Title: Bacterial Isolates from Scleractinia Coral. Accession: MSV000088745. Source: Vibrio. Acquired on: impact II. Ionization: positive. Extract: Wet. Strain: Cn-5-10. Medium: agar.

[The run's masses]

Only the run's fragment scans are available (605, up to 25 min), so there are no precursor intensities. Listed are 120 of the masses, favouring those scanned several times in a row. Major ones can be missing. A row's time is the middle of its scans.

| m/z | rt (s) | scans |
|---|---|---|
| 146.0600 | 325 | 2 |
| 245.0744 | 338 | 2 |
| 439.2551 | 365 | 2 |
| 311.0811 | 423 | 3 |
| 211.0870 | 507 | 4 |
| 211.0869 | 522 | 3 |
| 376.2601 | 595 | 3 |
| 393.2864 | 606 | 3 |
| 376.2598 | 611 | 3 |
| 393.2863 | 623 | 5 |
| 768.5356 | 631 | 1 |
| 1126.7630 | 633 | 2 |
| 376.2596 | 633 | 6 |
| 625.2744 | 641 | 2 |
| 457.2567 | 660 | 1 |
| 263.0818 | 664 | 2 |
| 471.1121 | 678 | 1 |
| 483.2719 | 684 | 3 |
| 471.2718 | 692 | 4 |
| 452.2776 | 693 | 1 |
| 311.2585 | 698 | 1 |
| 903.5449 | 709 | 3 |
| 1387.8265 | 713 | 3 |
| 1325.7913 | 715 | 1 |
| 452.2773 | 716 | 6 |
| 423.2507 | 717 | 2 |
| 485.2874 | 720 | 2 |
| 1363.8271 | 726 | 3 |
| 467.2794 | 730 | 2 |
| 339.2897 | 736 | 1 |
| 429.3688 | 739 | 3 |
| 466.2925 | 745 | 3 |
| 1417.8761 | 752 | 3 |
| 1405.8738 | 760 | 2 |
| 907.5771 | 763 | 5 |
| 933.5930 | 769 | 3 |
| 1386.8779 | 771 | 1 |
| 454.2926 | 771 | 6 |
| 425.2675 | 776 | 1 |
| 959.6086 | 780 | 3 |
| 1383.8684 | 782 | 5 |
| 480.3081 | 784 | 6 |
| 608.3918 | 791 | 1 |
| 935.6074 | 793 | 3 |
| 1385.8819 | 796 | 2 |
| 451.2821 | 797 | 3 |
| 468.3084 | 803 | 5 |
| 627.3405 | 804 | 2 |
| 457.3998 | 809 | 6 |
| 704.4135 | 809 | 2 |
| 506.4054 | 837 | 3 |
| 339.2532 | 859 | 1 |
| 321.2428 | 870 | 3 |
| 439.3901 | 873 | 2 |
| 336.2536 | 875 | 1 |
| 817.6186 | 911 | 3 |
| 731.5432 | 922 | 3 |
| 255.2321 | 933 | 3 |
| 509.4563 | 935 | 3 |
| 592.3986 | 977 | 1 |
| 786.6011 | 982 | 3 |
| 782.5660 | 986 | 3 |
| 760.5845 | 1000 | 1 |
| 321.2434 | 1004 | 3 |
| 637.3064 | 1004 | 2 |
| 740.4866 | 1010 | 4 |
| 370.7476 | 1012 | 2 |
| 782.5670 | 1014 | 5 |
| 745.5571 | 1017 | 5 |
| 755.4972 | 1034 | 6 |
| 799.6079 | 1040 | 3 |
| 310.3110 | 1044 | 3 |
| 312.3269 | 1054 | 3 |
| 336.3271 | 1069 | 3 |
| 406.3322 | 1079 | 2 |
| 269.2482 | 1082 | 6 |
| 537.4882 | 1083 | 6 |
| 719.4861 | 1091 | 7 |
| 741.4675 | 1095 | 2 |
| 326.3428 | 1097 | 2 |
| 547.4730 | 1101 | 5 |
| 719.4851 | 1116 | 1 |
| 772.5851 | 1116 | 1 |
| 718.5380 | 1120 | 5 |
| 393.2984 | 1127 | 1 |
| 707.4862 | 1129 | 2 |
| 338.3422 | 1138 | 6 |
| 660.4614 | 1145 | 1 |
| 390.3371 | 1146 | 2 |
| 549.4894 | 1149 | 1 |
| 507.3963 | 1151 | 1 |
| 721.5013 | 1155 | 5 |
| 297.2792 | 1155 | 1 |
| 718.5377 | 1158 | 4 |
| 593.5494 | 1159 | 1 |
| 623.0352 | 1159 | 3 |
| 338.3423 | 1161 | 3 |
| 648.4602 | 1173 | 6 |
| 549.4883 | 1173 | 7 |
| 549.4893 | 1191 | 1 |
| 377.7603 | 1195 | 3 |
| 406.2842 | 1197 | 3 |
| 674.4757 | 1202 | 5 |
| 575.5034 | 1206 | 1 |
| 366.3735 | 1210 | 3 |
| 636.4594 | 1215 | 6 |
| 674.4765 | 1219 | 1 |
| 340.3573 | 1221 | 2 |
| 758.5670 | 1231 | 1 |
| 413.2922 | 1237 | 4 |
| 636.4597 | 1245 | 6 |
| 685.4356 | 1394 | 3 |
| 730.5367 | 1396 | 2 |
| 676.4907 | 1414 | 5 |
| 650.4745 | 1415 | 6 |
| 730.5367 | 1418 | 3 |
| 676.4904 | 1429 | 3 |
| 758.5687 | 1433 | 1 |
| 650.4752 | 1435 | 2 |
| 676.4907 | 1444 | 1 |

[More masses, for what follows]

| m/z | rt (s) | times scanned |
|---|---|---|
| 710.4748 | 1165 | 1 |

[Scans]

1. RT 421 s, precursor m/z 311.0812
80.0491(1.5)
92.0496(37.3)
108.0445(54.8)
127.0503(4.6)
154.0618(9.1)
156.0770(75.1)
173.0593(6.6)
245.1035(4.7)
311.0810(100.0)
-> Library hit: Sulfadimethoxine; C12H14N4O4S; [M+H]+; c1(N)ccc(S(=O)(=O)Nc2cc(OC)nc(OC)n2)cc1. Regioisomers cannot be ruled out by MS2. (Benzenoids / Benzene and substituted derivatives).
Assigned peaks:
- 80.0491: C5H6N+
- 92.0496: C6H6N+
- 108.0445: C6H6NO+
- 127.0503: C5H7N2O2+
- 154.0618: C6H8N3O2+
- 156.0770: C6H10N3O2+
- 245.1035: C12H13N4O2+ (H2O2S lost)
- 311.0810: C12H15N4O4S+ (precursor)

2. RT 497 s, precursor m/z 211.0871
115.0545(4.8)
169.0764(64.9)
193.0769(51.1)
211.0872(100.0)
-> [M+H]+ of C13H10N2O, probably 1-acetyl beta carboline, CC(=O)c1nccc2c1[nH]c1ccccc12.
Assigned peaks:
- 115.0545: C9H7+ (C4H4N2O lost)
- 169.0764: C11H9N2+ (C2H2O lost)
- 193.0769: C13H9N2+ (H2O lost)
- 211.0872: C13H11N2O+ (precursor)
Possible structures for C13H10N2O [M+H]+ (probability):
- 0.74 1-acetyl beta carboline, CC(=O)c1nccc2c1[nH]c1ccccc12
- 0.05 1-(3H-benzo[e]benzimidazol-2-yl)ethanone, CC(=O)c1nc2c(ccc3ccccc32)[nH]1
- 0.21 none of these

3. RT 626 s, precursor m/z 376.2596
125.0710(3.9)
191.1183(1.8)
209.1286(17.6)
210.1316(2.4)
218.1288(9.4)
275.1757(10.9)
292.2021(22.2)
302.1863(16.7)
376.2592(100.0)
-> [M+H]+ of C21H33N3O3; best candidate, uncertain: CC(C)(C)C(=O)Nc1cc(NC(=O)C(C)(C)C)cc(NC(=O)C(C)(C)C)c1. Class: Benzene and substituted derivatives.
Assigned peaks:
- 125.0710: C6H9N2O+
- 191.1183: C11H15N2O+
- 209.1286: C11H17N2O2+
- 218.1288: C12H16N3O+
- 275.1757: C16H23N2O2+
- 292.2021: C16H26N3O2+ (C5H8O lost)
- 302.1863: C17H24N3O2+ (C4H10O lost)
- 376.2592: C21H34N3O3+ (precursor)
Possible structures for C21H33N3O3 [M+H]+ (probability):
- 0.69 CC(C)(C)C(=O)Nc1cc(NC(=O)C(C)(C)C)cc(NC(=O)C(C)(C)C)c1
- 0.31 none of these

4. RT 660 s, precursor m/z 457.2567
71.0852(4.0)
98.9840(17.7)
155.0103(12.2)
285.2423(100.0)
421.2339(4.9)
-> A weak lead: LPG 14:0, C20H41O9P, [M+H]+.
Assigned peaks:
- 98.9840: H4O4P+
- 155.0103: C3H8O5P+
- 285.2423: C17H33O3+
- 421.2339: C20H38O7P+ (2 H2O lost)

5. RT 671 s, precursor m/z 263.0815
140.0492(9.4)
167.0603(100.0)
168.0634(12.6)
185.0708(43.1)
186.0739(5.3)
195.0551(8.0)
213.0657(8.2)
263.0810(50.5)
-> [M+H]+ of C16H10N2O2; best candidate, uncertain: furan-2-yl(9H-pyrido[3,4-b]indol-1-yl)methanone, O=C(c1ccco1)c1nccc2c1[nH]c1ccccc12.
Assigned peaks:
- 140.0492: C10H6N+
- 167.0603: C11H7N2+ (C5H4O2 lost)
- 195.0551: C12H7N2O+ (C4H4O lost)
- 213.0657: C12H9N2O2+ (C4H2 lost)
- 263.0810: C16H11N2O2+ (precursor)
Possible structures for C16H10N2O2 [M+H]+ (probability):
- 0.66 furan-2-yl(9H-pyrido[3,4-b]indol-1-yl)methanone, O=C(c1ccco1)c1nccc2c1[nH]c1ccccc12
- 0.03 furan-2-yl(pyrrolo[1,2-a]quinoxalin-4-yl)methanone, O=C(c1ccco1)c1nc2ccccc2n2cccc12
- 0.31 none of these

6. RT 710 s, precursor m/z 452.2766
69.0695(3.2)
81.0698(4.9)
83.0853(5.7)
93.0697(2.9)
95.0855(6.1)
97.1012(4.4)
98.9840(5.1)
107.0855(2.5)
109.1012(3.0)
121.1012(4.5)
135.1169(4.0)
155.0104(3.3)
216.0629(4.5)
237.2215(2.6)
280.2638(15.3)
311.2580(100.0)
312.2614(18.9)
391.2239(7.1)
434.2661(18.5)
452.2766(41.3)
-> [M+H]+ of LPE 16:1, C21H42NO7P (rule-based lipid annotation). The chain is known only by its carbons and double bonds.
Assigned peaks:
- 81.0698: C6H9+
- 83.0853: C6H11+
- 95.0855: C7H11+
- 97.1012: C7H13+
- 98.9840: H4O4P+
- 121.1012: C9H13+
- 216.0629: C5H15NO6P+
- 280.2638: C18H34NO+
- 311.2580: C19H35O3+
- 391.2239: C19H36O6P+ (C2H7NO lost)
- 434.2661: C21H41NO6P+ (H2O lost)
- 452.2766: C21H43NO7P+ (precursor)

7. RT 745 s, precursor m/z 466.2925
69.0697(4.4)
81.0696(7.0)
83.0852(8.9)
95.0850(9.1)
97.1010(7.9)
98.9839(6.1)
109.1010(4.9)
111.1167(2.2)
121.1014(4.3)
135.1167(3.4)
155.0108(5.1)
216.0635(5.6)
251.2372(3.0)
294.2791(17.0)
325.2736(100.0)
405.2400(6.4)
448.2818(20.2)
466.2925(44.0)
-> [M+H]+ of LPE 17:1, C22H44NO7P (rule-based lipid annotation).
Assigned peaks:
- 69.0697: C5H9+
- 81.0696: C6H9+
- 83.0852: C6H11+
- 95.0850: C7H11+
- 97.1010: C7H13+
- 98.9839: H4O4P+
- 109.1010: C8H13+
- 121.1014: C9H13+
- 155.0108: C3H8O5P+
- 216.0635: C5H15NO6P+
- 294.2791: C19H36NO+
- 325.2736: C20H37O3+
- 405.2400: C20H38O6P+ (C2H7NO lost)
- 448.2818: C22H43NO6P+ (H2O lost)
- 466.2925: C22H45NO7P+ (precursor)

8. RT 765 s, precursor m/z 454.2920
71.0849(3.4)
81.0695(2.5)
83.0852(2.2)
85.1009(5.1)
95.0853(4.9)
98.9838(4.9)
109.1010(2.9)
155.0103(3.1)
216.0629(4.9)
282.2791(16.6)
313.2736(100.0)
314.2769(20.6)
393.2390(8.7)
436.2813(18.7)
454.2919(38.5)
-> Level 3: LPE 16:0 | C21H44NO7P | [M+H]+. Branching and the place of the chain on the backbone are not determined.
Assigned peaks:
- 85.1009: C6H13+
- 95.0853: C7H11+
- 98.9838: H4O4P+
- 216.0629: C5H15NO6P+
- 282.2791: C18H36NO+
- 313.2736: C19H37O3+
- 393.2390: C19H38O6P+ (C2H7NO lost)
- 436.2813: C21H43NO6P+ (H2O lost)
- 454.2919: C21H45NO7P+ (precursor)

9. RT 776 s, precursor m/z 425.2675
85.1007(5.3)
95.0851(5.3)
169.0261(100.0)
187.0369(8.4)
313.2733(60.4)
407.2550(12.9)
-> [M+H]+ of C20H41O7P; a weak lead is CCCCCCCCCCCCCCCC(=O)OCC(O)COP(=O)(O)OC or something close to it. Class: Glycerophospholipids.
Assigned peaks:
- 85.1007: C6H13+
- 95.0851: C7H11+
- 169.0261: C4H10O5P+
- 187.0369: C4H12O6P+
- 313.2733: C19H37O3+
- 407.2550: C20H40O6P+ (H2O lost)

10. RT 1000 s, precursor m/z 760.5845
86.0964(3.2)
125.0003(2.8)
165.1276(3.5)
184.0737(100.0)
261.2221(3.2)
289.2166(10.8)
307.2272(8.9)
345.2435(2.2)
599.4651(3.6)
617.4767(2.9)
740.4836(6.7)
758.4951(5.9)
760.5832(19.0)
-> [M+H]+ of PC 34:1, C42H82NO8P (rule-based lipid annotation). Only the total of carbons and double bonds is known.
Assigned peaks:
- 184.0737: C5H15NO4P+
- 289.2166: C19H29O2+
- 307.2272: C19H31O3+
- 760.5832: C42H83NO8P+ (precursor)

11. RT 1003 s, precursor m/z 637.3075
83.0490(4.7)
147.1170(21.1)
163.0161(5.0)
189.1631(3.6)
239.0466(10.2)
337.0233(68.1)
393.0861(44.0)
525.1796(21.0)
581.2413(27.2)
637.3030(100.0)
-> [M+H]+ of C33H50O8P2; best candidate, uncertain: CC(C)(C)c1ccc(OP2(=O)OCC3(CO2)COP(=O)(Oc2ccc(C(C)(C)C)cc2C(C)(C)C)OC3)c(C(C)(C)C)c1.
Assigned peaks:
- 83.0490: C5H7O+
- 147.1170: C11H15+
- 163.0161: C5H8O4P+
- 189.1631: C14H21+
- 239.0466: C11H12O4P+
- 337.0233: C11H15O8P2+
- 393.0861: C15H23O8P2+
- 525.1796: C25H35O8P2+
- 581.2413: C29H43O8P2+ (C4H8 lost)
- 637.3030: C33H51O8P2+ (precursor)
Possible structures for C33H50O8P2 [M+H]+ (probability):
- 0.63 CC(C)(C)c1ccc(OP2(=O)OCC3(CO2)COP(=O)(Oc2ccc(C(C)(C)C)cc2C(C)(C)C)OC3)c(C(C)(C)C)c1
- 0.37 none of these

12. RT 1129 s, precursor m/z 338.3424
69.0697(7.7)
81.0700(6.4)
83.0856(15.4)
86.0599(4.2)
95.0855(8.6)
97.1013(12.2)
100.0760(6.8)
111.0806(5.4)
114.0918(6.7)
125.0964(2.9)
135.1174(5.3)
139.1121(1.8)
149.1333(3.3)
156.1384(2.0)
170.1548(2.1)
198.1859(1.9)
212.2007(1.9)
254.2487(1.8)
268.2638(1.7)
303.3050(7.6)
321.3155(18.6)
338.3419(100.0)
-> [M+H]+ of C22H43NO. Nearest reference: FA 22:1 amide; the fit is partial. Double-bond position and branching are not determined. Class: fatty acid amide.
Assigned peaks:
- 81.0700: C6H9+
- 83.0856: C6H11+
- 86.0599: C4H8NO+
- 95.0855: C7H11+
- 97.1013: C7H13+
- 100.0760: C5H10NO+
- 111.0806: C7H11O+
- 114.0918: C6H12NO+
- 125.0964: C8H13O+
- 135.1174: C10H15+
- 139.1121: C9H15O+
- 149.1333: C11H17+
- 156.1384: C9H18NO+
- 170.1548: C10H20NO+
- 198.1859: C12H24NO+
- 212.2007: C13H26NO+
- 254.2487: C16H32NO+ (C6H12 lost)
- 268.2638: C17H34NO+ (C5H10 lost)
- 303.3050: C22H39+ (H2O + NH3 lost)
- 321.3155: C22H41O+ (NH3 lost)
- 338.3419: C22H44NO+ (precursor)

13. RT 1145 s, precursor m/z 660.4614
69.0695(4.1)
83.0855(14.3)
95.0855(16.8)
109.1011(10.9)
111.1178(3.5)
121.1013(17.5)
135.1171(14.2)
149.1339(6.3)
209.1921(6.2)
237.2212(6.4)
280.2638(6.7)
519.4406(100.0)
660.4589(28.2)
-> PE 30:2, C35H66NO8P, [M+H]+; phosphatidylethanolamine by its class-specific fragments.
Assigned peaks:
- 69.0695: C5H9+
- 83.0855: C6H11+
- 95.0855: C7H11+
- 109.1011: C8H13+
- 121.1013: C9H13+
- 135.1171: C10H15+
- 237.2212: C16H29O+
- 280.2638: C18H34NO+
- 519.4406: C33H59O4+
- 660.4589: C35H67NO8P+ (precursor)

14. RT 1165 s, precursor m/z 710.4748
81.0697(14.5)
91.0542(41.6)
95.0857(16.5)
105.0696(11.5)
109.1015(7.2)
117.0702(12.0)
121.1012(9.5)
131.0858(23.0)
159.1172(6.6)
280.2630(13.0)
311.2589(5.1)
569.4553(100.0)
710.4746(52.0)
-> phosphatidylethanolamine; PE 34:5; C39H68NO8P; [M+H]+.
Assigned peaks:
- 81.0697: C6H9+
- 91.0542: C7H7+
- 95.0857: C7H11+
- 105.0696: C8H9+
- 109.1015: C8H13+
- 117.0702: C9H9+
- 121.1012: C9H13+
- 131.0858: C10H11+
- 159.1172: C12H15+
- 280.2630: C18H34NO+
- 311.2589: C19H35O3+
- 710.4746: C39H69NO8P+ (precursor)

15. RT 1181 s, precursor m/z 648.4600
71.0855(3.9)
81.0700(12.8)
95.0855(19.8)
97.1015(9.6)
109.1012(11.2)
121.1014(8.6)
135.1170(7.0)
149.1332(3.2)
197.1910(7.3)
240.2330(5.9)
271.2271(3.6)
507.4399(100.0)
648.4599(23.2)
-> Fragments are those of a phosphatidylethanolamine. Mass fits PE 29:1, C34H66NO8P, as [M+H]+.
Assigned peaks:
- 81.0700: C6H9+
- 95.0855: C7H11+
- 97.1015: C7H13+
- 109.1012: C8H13+
- 121.1014: C9H13+
- 135.1170: C10H15+
- 197.1910: C13H25O+
- 240.2330: C15H30NO+
- 507.4399: C32H59O4+
- 648.4599: C34H67NO8P+ (precursor)

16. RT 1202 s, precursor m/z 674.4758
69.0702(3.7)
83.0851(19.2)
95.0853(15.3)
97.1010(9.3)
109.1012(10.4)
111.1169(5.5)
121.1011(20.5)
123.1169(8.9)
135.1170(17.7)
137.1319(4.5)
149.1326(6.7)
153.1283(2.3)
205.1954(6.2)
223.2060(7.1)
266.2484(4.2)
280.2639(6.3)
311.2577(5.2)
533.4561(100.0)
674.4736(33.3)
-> Fragments are those of a phosphatidylethanolamine. Mass fits PE 31:2, C36H68NO8P, as [M+H]+. Only the total of carbons and double bonds is known.
Assigned peaks:
- 83.0851: C6H11+
- 95.0853: C7H11+
- 97.1010: C7H13+
- 109.1012: C8H13+
- 111.1169: C8H15+
- 121.1011: C9H13+
- 123.1169: C9H15+
- 135.1170: C10H15+
- 137.1319: C10H17+
- 149.1326: C11H17+
- 205.1954: C15H25+
- 223.2060: C15H27O+
- 266.2484: C17H32NO+
- 280.2639: C18H34NO+
- 311.2577: C19H35O3+
- 533.4561: C34H61O4+
- 674.4736: C36H69NO8P+ (precursor)

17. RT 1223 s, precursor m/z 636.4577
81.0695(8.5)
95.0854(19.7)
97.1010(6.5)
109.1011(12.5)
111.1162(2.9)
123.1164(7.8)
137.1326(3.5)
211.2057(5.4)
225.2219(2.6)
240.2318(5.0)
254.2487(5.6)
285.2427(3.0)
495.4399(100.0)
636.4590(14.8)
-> phosphatidylethanolamine; PE 28:0; C33H66NO8P; [M+H]+. Only the total of carbons and double bonds is known.
Assigned peaks:
- 81.0695: C6H9+
- 95.0854: C7H11+
- 97.1010: C7H13+
- 109.1011: C8H13+
- 123.1164: C9H15+
- 211.2057: C14H27O+
- 240.2318: C15H30NO+
- 254.2487: C16H32NO+
- 495.4399: C31H59O4+
- 636.4590: C33H67NO8P+ (precursor)

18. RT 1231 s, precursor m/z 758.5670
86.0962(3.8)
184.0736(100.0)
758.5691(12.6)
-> Probably PC 34:2, C42H80NO8P, as [M+H]+.
Assigned peaks:
- 184.0736: C5H15NO4P+
- 758.5691: C42H81NO8P+ (precursor)

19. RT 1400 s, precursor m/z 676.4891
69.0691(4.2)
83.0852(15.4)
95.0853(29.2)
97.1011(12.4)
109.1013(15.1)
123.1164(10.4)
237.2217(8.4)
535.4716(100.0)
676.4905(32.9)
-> Fragments are those of a phosphatidylethanolamine. Mass fits PE 31:1, C36H70NO8P, as [M+H]+. Only the total of carbons and double bonds is known.
Assigned peaks:
- 69.0691: C5H9+
- 83.0852: C6H11+
- 95.0853: C7H11+
- 97.1011: C7H13+
- 109.1013: C8H13+
- 123.1164: C9H15+
- 237.2217: C16H29O+
- 535.4716: C34H63O4+
- 676.4905: C36H71NO8P+ (precursor)

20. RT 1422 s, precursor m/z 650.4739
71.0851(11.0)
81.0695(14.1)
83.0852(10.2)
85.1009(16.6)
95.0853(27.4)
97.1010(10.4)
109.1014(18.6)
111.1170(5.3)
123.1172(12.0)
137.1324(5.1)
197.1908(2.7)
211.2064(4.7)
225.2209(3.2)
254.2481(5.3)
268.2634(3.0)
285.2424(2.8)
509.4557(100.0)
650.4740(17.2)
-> [M+H]+ of PE 29:0, C34H68NO8P (rule-based lipid annotation).
Assigned peaks:
- 71.0851: C5H11+
- 81.0695: C6H9+
- 83.0852: C6H11+
- 85.1009: C6H13+
- 95.0853: C7H11+
- 97.1010: C7H13+
- 109.1014: C8H13+
- 111.1170: C8H15+
- 123.1172: C9H15+
- 137.1324: C10H17+
- 211.2064: C14H27O+
- 254.2481: C16H32NO+
- 509.4557: C32H61O4+
- 650.4740: C34H69NO8P+ (precursor)

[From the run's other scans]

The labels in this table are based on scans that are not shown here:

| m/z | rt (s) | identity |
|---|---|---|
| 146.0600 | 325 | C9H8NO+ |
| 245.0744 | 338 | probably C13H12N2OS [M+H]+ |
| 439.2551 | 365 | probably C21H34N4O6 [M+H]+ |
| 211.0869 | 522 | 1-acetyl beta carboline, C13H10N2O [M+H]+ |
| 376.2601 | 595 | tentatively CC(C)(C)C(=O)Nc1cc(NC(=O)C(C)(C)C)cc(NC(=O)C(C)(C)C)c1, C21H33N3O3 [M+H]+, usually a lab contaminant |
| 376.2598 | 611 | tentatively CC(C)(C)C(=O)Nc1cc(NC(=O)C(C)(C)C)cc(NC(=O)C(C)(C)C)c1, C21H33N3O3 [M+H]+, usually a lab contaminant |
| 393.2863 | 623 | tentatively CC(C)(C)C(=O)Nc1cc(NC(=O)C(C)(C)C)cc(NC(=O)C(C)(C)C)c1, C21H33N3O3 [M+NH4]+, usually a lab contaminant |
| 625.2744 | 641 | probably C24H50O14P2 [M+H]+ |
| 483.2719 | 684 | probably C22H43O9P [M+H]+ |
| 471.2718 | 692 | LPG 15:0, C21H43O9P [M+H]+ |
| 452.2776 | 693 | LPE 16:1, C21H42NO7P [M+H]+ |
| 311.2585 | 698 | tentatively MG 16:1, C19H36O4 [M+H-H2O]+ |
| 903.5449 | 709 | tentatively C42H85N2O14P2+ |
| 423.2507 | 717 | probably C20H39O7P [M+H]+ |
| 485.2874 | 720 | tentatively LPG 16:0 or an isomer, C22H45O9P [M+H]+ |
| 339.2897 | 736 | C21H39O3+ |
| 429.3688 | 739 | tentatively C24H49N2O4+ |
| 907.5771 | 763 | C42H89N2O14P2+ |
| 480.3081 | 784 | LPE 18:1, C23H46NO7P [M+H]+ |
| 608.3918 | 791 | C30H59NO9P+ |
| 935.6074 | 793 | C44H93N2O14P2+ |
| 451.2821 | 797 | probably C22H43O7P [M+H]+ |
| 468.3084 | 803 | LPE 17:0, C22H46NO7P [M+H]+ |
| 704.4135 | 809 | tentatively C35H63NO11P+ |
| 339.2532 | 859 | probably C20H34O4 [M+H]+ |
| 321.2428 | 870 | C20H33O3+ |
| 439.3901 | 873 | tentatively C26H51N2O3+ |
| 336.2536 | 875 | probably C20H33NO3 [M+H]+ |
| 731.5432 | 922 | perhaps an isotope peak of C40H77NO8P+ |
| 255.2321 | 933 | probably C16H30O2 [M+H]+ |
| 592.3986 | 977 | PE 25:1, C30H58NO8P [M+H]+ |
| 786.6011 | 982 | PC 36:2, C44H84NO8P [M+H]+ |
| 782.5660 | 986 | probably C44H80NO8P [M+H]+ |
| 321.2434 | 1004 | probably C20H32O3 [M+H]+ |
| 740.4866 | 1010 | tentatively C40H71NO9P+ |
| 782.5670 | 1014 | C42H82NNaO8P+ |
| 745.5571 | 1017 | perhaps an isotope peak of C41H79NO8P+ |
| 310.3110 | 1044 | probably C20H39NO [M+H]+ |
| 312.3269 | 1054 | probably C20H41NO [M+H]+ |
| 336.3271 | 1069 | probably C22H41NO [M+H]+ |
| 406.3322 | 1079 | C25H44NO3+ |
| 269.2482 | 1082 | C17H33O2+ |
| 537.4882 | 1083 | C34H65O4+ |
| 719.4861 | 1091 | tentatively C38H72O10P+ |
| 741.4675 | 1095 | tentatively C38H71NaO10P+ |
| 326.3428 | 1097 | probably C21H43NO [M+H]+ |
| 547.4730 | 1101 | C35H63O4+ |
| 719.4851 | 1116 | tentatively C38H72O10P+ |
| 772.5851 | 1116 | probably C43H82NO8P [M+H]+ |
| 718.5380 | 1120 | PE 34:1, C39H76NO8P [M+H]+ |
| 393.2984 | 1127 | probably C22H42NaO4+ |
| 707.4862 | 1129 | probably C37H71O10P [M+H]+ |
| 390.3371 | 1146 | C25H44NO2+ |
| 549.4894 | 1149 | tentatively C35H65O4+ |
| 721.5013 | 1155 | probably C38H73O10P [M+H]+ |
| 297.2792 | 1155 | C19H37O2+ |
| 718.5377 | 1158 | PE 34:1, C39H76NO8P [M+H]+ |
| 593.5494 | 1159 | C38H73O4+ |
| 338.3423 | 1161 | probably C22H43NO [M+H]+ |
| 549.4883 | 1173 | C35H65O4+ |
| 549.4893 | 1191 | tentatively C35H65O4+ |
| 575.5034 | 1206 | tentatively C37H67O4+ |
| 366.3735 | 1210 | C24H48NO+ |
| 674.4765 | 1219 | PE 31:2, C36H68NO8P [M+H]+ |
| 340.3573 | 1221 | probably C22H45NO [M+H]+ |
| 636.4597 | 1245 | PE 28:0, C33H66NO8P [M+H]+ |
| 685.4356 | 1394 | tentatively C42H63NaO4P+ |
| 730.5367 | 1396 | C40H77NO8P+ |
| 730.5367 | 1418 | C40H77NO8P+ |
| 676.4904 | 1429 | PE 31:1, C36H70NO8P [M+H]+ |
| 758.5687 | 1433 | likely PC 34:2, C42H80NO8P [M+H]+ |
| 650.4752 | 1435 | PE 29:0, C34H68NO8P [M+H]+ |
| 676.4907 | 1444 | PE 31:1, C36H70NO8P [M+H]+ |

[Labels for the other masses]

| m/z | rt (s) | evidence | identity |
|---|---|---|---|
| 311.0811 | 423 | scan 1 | putatively Sulfadimethoxine, C12H14N4O4S [M+H]+, often an added standard |
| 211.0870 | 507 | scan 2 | likely 1-acetyl beta carboline, C13H10N2O [M+H]+ |
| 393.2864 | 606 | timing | probably [M+NH4]+ of the molecule that gives 376.2598 (C21H33N3O3), usually a lab contaminant |
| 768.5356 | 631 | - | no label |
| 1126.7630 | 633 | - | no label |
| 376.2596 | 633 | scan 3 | tentatively CC(C)(C)C(=O)Nc1cc(NC(=O)C(C)(C)C)cc(NC(=O)C(C)(C)C)c1, C21H33N3O3 [M+H]+, usually a lab contaminant |
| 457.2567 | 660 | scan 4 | tentatively LPG 14:0, C20H41O9P [M+H]+ |
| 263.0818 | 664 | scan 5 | tentatively furan-2-yl(9H-pyrido[3,4-b]indol-1-yl)methanone, C16H10N2O2 [M+H]+ |
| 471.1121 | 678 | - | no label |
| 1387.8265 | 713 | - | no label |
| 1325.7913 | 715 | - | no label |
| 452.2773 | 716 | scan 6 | LPE 16:1, C21H42NO7P [M+H]+ |
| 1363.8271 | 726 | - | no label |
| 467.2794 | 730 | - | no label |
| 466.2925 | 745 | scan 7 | LPE 17:1, C22H44NO7P [M+H]+ |
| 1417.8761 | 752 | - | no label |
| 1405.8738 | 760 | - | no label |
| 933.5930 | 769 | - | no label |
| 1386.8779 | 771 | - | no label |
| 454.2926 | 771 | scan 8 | LPE 16:0, C21H44NO7P [M+H]+ |
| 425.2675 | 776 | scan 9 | tentatively CCCCCCCCCCCCCCCC(=O)OCC(O)COP(=O)(O)OC or an isomer, C20H41O7P [M+H]+ |
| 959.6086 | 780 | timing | probably [2M+H]+ of the molecule that gives 480.3081 (LPE 18:1) |
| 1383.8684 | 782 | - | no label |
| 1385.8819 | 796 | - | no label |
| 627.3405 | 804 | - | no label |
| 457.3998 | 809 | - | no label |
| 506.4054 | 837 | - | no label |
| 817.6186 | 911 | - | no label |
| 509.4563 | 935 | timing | probably [2M+H]+ of the molecule that gives 255.2321 (C16H30O2) |
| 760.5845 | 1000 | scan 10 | PC 34:1, C42H82NO8P [M+H]+ |
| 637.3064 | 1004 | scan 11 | tentatively CC(C)(C)c1ccc(OP2(=O)OCC3(CO2)COP(=O)(Oc2ccc(C(C)(C)C)cc2C(C)(C)C)OC3)c(C(C)(C)C)c1, C33H50O8P2 [M+H]+, usually a lab contaminant |
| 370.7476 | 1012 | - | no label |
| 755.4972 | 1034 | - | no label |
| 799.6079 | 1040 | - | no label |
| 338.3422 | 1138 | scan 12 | tentatively FA 22:1 amide or an isomer, C22H43NO [M+H]+, usually a lab contaminant |
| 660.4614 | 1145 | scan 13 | PE 30:2, C35H66NO8P [M+H]+ |
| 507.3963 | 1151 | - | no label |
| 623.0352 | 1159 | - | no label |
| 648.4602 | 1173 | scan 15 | PE 29:1, C34H66NO8P [M+H]+ |
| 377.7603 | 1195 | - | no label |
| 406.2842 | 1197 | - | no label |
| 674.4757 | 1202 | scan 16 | PE 31:2, C36H68NO8P [M+H]+ |
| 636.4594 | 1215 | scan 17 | PE 28:0, C33H66NO8P [M+H]+ |
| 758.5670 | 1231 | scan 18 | likely PC 34:2, C42H80NO8P [M+H]+ |
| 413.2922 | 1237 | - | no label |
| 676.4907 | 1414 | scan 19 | PE 31:1, C36H70NO8P [M+H]+ |
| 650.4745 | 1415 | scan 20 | PE 29:0, C34H68NO8P [M+H]+ |
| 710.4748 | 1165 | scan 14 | PE 34:5, C39H68NO8P [M+H]+ |

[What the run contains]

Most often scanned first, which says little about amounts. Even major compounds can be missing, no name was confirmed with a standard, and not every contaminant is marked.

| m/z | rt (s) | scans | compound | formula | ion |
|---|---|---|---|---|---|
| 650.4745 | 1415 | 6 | PE 29:0 | C34H68NO8P | [M+H]+ |
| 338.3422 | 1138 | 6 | tentatively FA 22:1 amide or an isomer, usually a lab contaminant | C22H43NO | [M+H]+ |
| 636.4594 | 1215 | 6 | PE 28:0 | C33H66NO8P | [M+H]+ |
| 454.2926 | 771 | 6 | LPE 16:0 | C21H44NO7P | [M+H]+ |
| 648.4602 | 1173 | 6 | PE 29:1 | C34H66NO8P | [M+H]+ |
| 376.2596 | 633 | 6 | tentatively CC(C)(C)C(=O)Nc1cc(NC(=O)C(C)(C)C)cc(NC(=O)C(C)(C)C)c1, usually a lab contaminant | C21H33N3O3 | [M+H]+ |
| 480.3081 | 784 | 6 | LPE 18:1 | C23H46NO7P | [M+H]+ |
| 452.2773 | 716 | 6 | LPE 16:1 | C21H42NO7P | [M+H]+ |
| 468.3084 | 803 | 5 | LPE 17:0 | C22H46NO7P | [M+H]+ |
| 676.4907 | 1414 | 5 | PE 31:1 | C36H70NO8P | [M+H]+ |
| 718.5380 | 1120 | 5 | PE 34:1 | C39H76NO8P | [M+H]+ |
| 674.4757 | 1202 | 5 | PE 31:2 | C36H68NO8P | [M+H]+ |
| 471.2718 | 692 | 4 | LPG 15:0 | C21H43O9P | [M+H]+ |
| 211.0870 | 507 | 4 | likely 1-acetyl beta carboline | C13H10N2O | [M+H]+ |
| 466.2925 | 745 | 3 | LPE 17:1 | C22H44NO7P | [M+H]+ |
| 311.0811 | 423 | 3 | putatively Sulfadimethoxine, often an added standard | C12H14N4O4S | [M+H]+ |
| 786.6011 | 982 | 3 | PC 36:2 | C44H84NO8P | [M+H]+ |
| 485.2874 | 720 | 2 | tentatively LPG 16:0 or an isomer | C22H45O9P | [M+H]+ |
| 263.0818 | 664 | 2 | tentatively furan-2-yl(9H-pyrido[3,4-b]indol-1-yl)methanone | C16H10N2O2 | [M+H]+ |
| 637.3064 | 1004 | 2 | tentatively CC(C)(C)c1ccc(OP2(=O)OCC3(CO2)COP(=O)(Oc2ccc(C(C)(C)C)cc2C(C)(C)C)OC3)c(C(C)(C)C)c1, usually a lab contaminant | C33H50O8P2 | [M+H]+ |
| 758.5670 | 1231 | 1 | likely PC 34:2 | C42H80NO8P | [M+H]+ |
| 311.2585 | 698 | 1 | tentatively MG 16:1 | C19H36O4 | [M+H-H2O]+ |
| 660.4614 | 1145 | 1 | PE 30:2 | C35H66NO8P | [M+H]+ |
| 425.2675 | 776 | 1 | tentatively CCCCCCCCCCCCCCCC(=O)OCC(O)COP(=O)(O)OC or an isomer | C20H41O7P | [M+H]+ |
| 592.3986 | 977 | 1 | PE 25:1 | C30H58NO8P | [M+H]+ |
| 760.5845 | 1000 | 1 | PC 34:1 | C42H82NO8P | [M+H]+ |
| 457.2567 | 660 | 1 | tentatively LPG 14:0 | C20H41O9P | [M+H]+ |
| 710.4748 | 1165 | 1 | PE 34:5 | C39H68NO8P | [M+H]+ |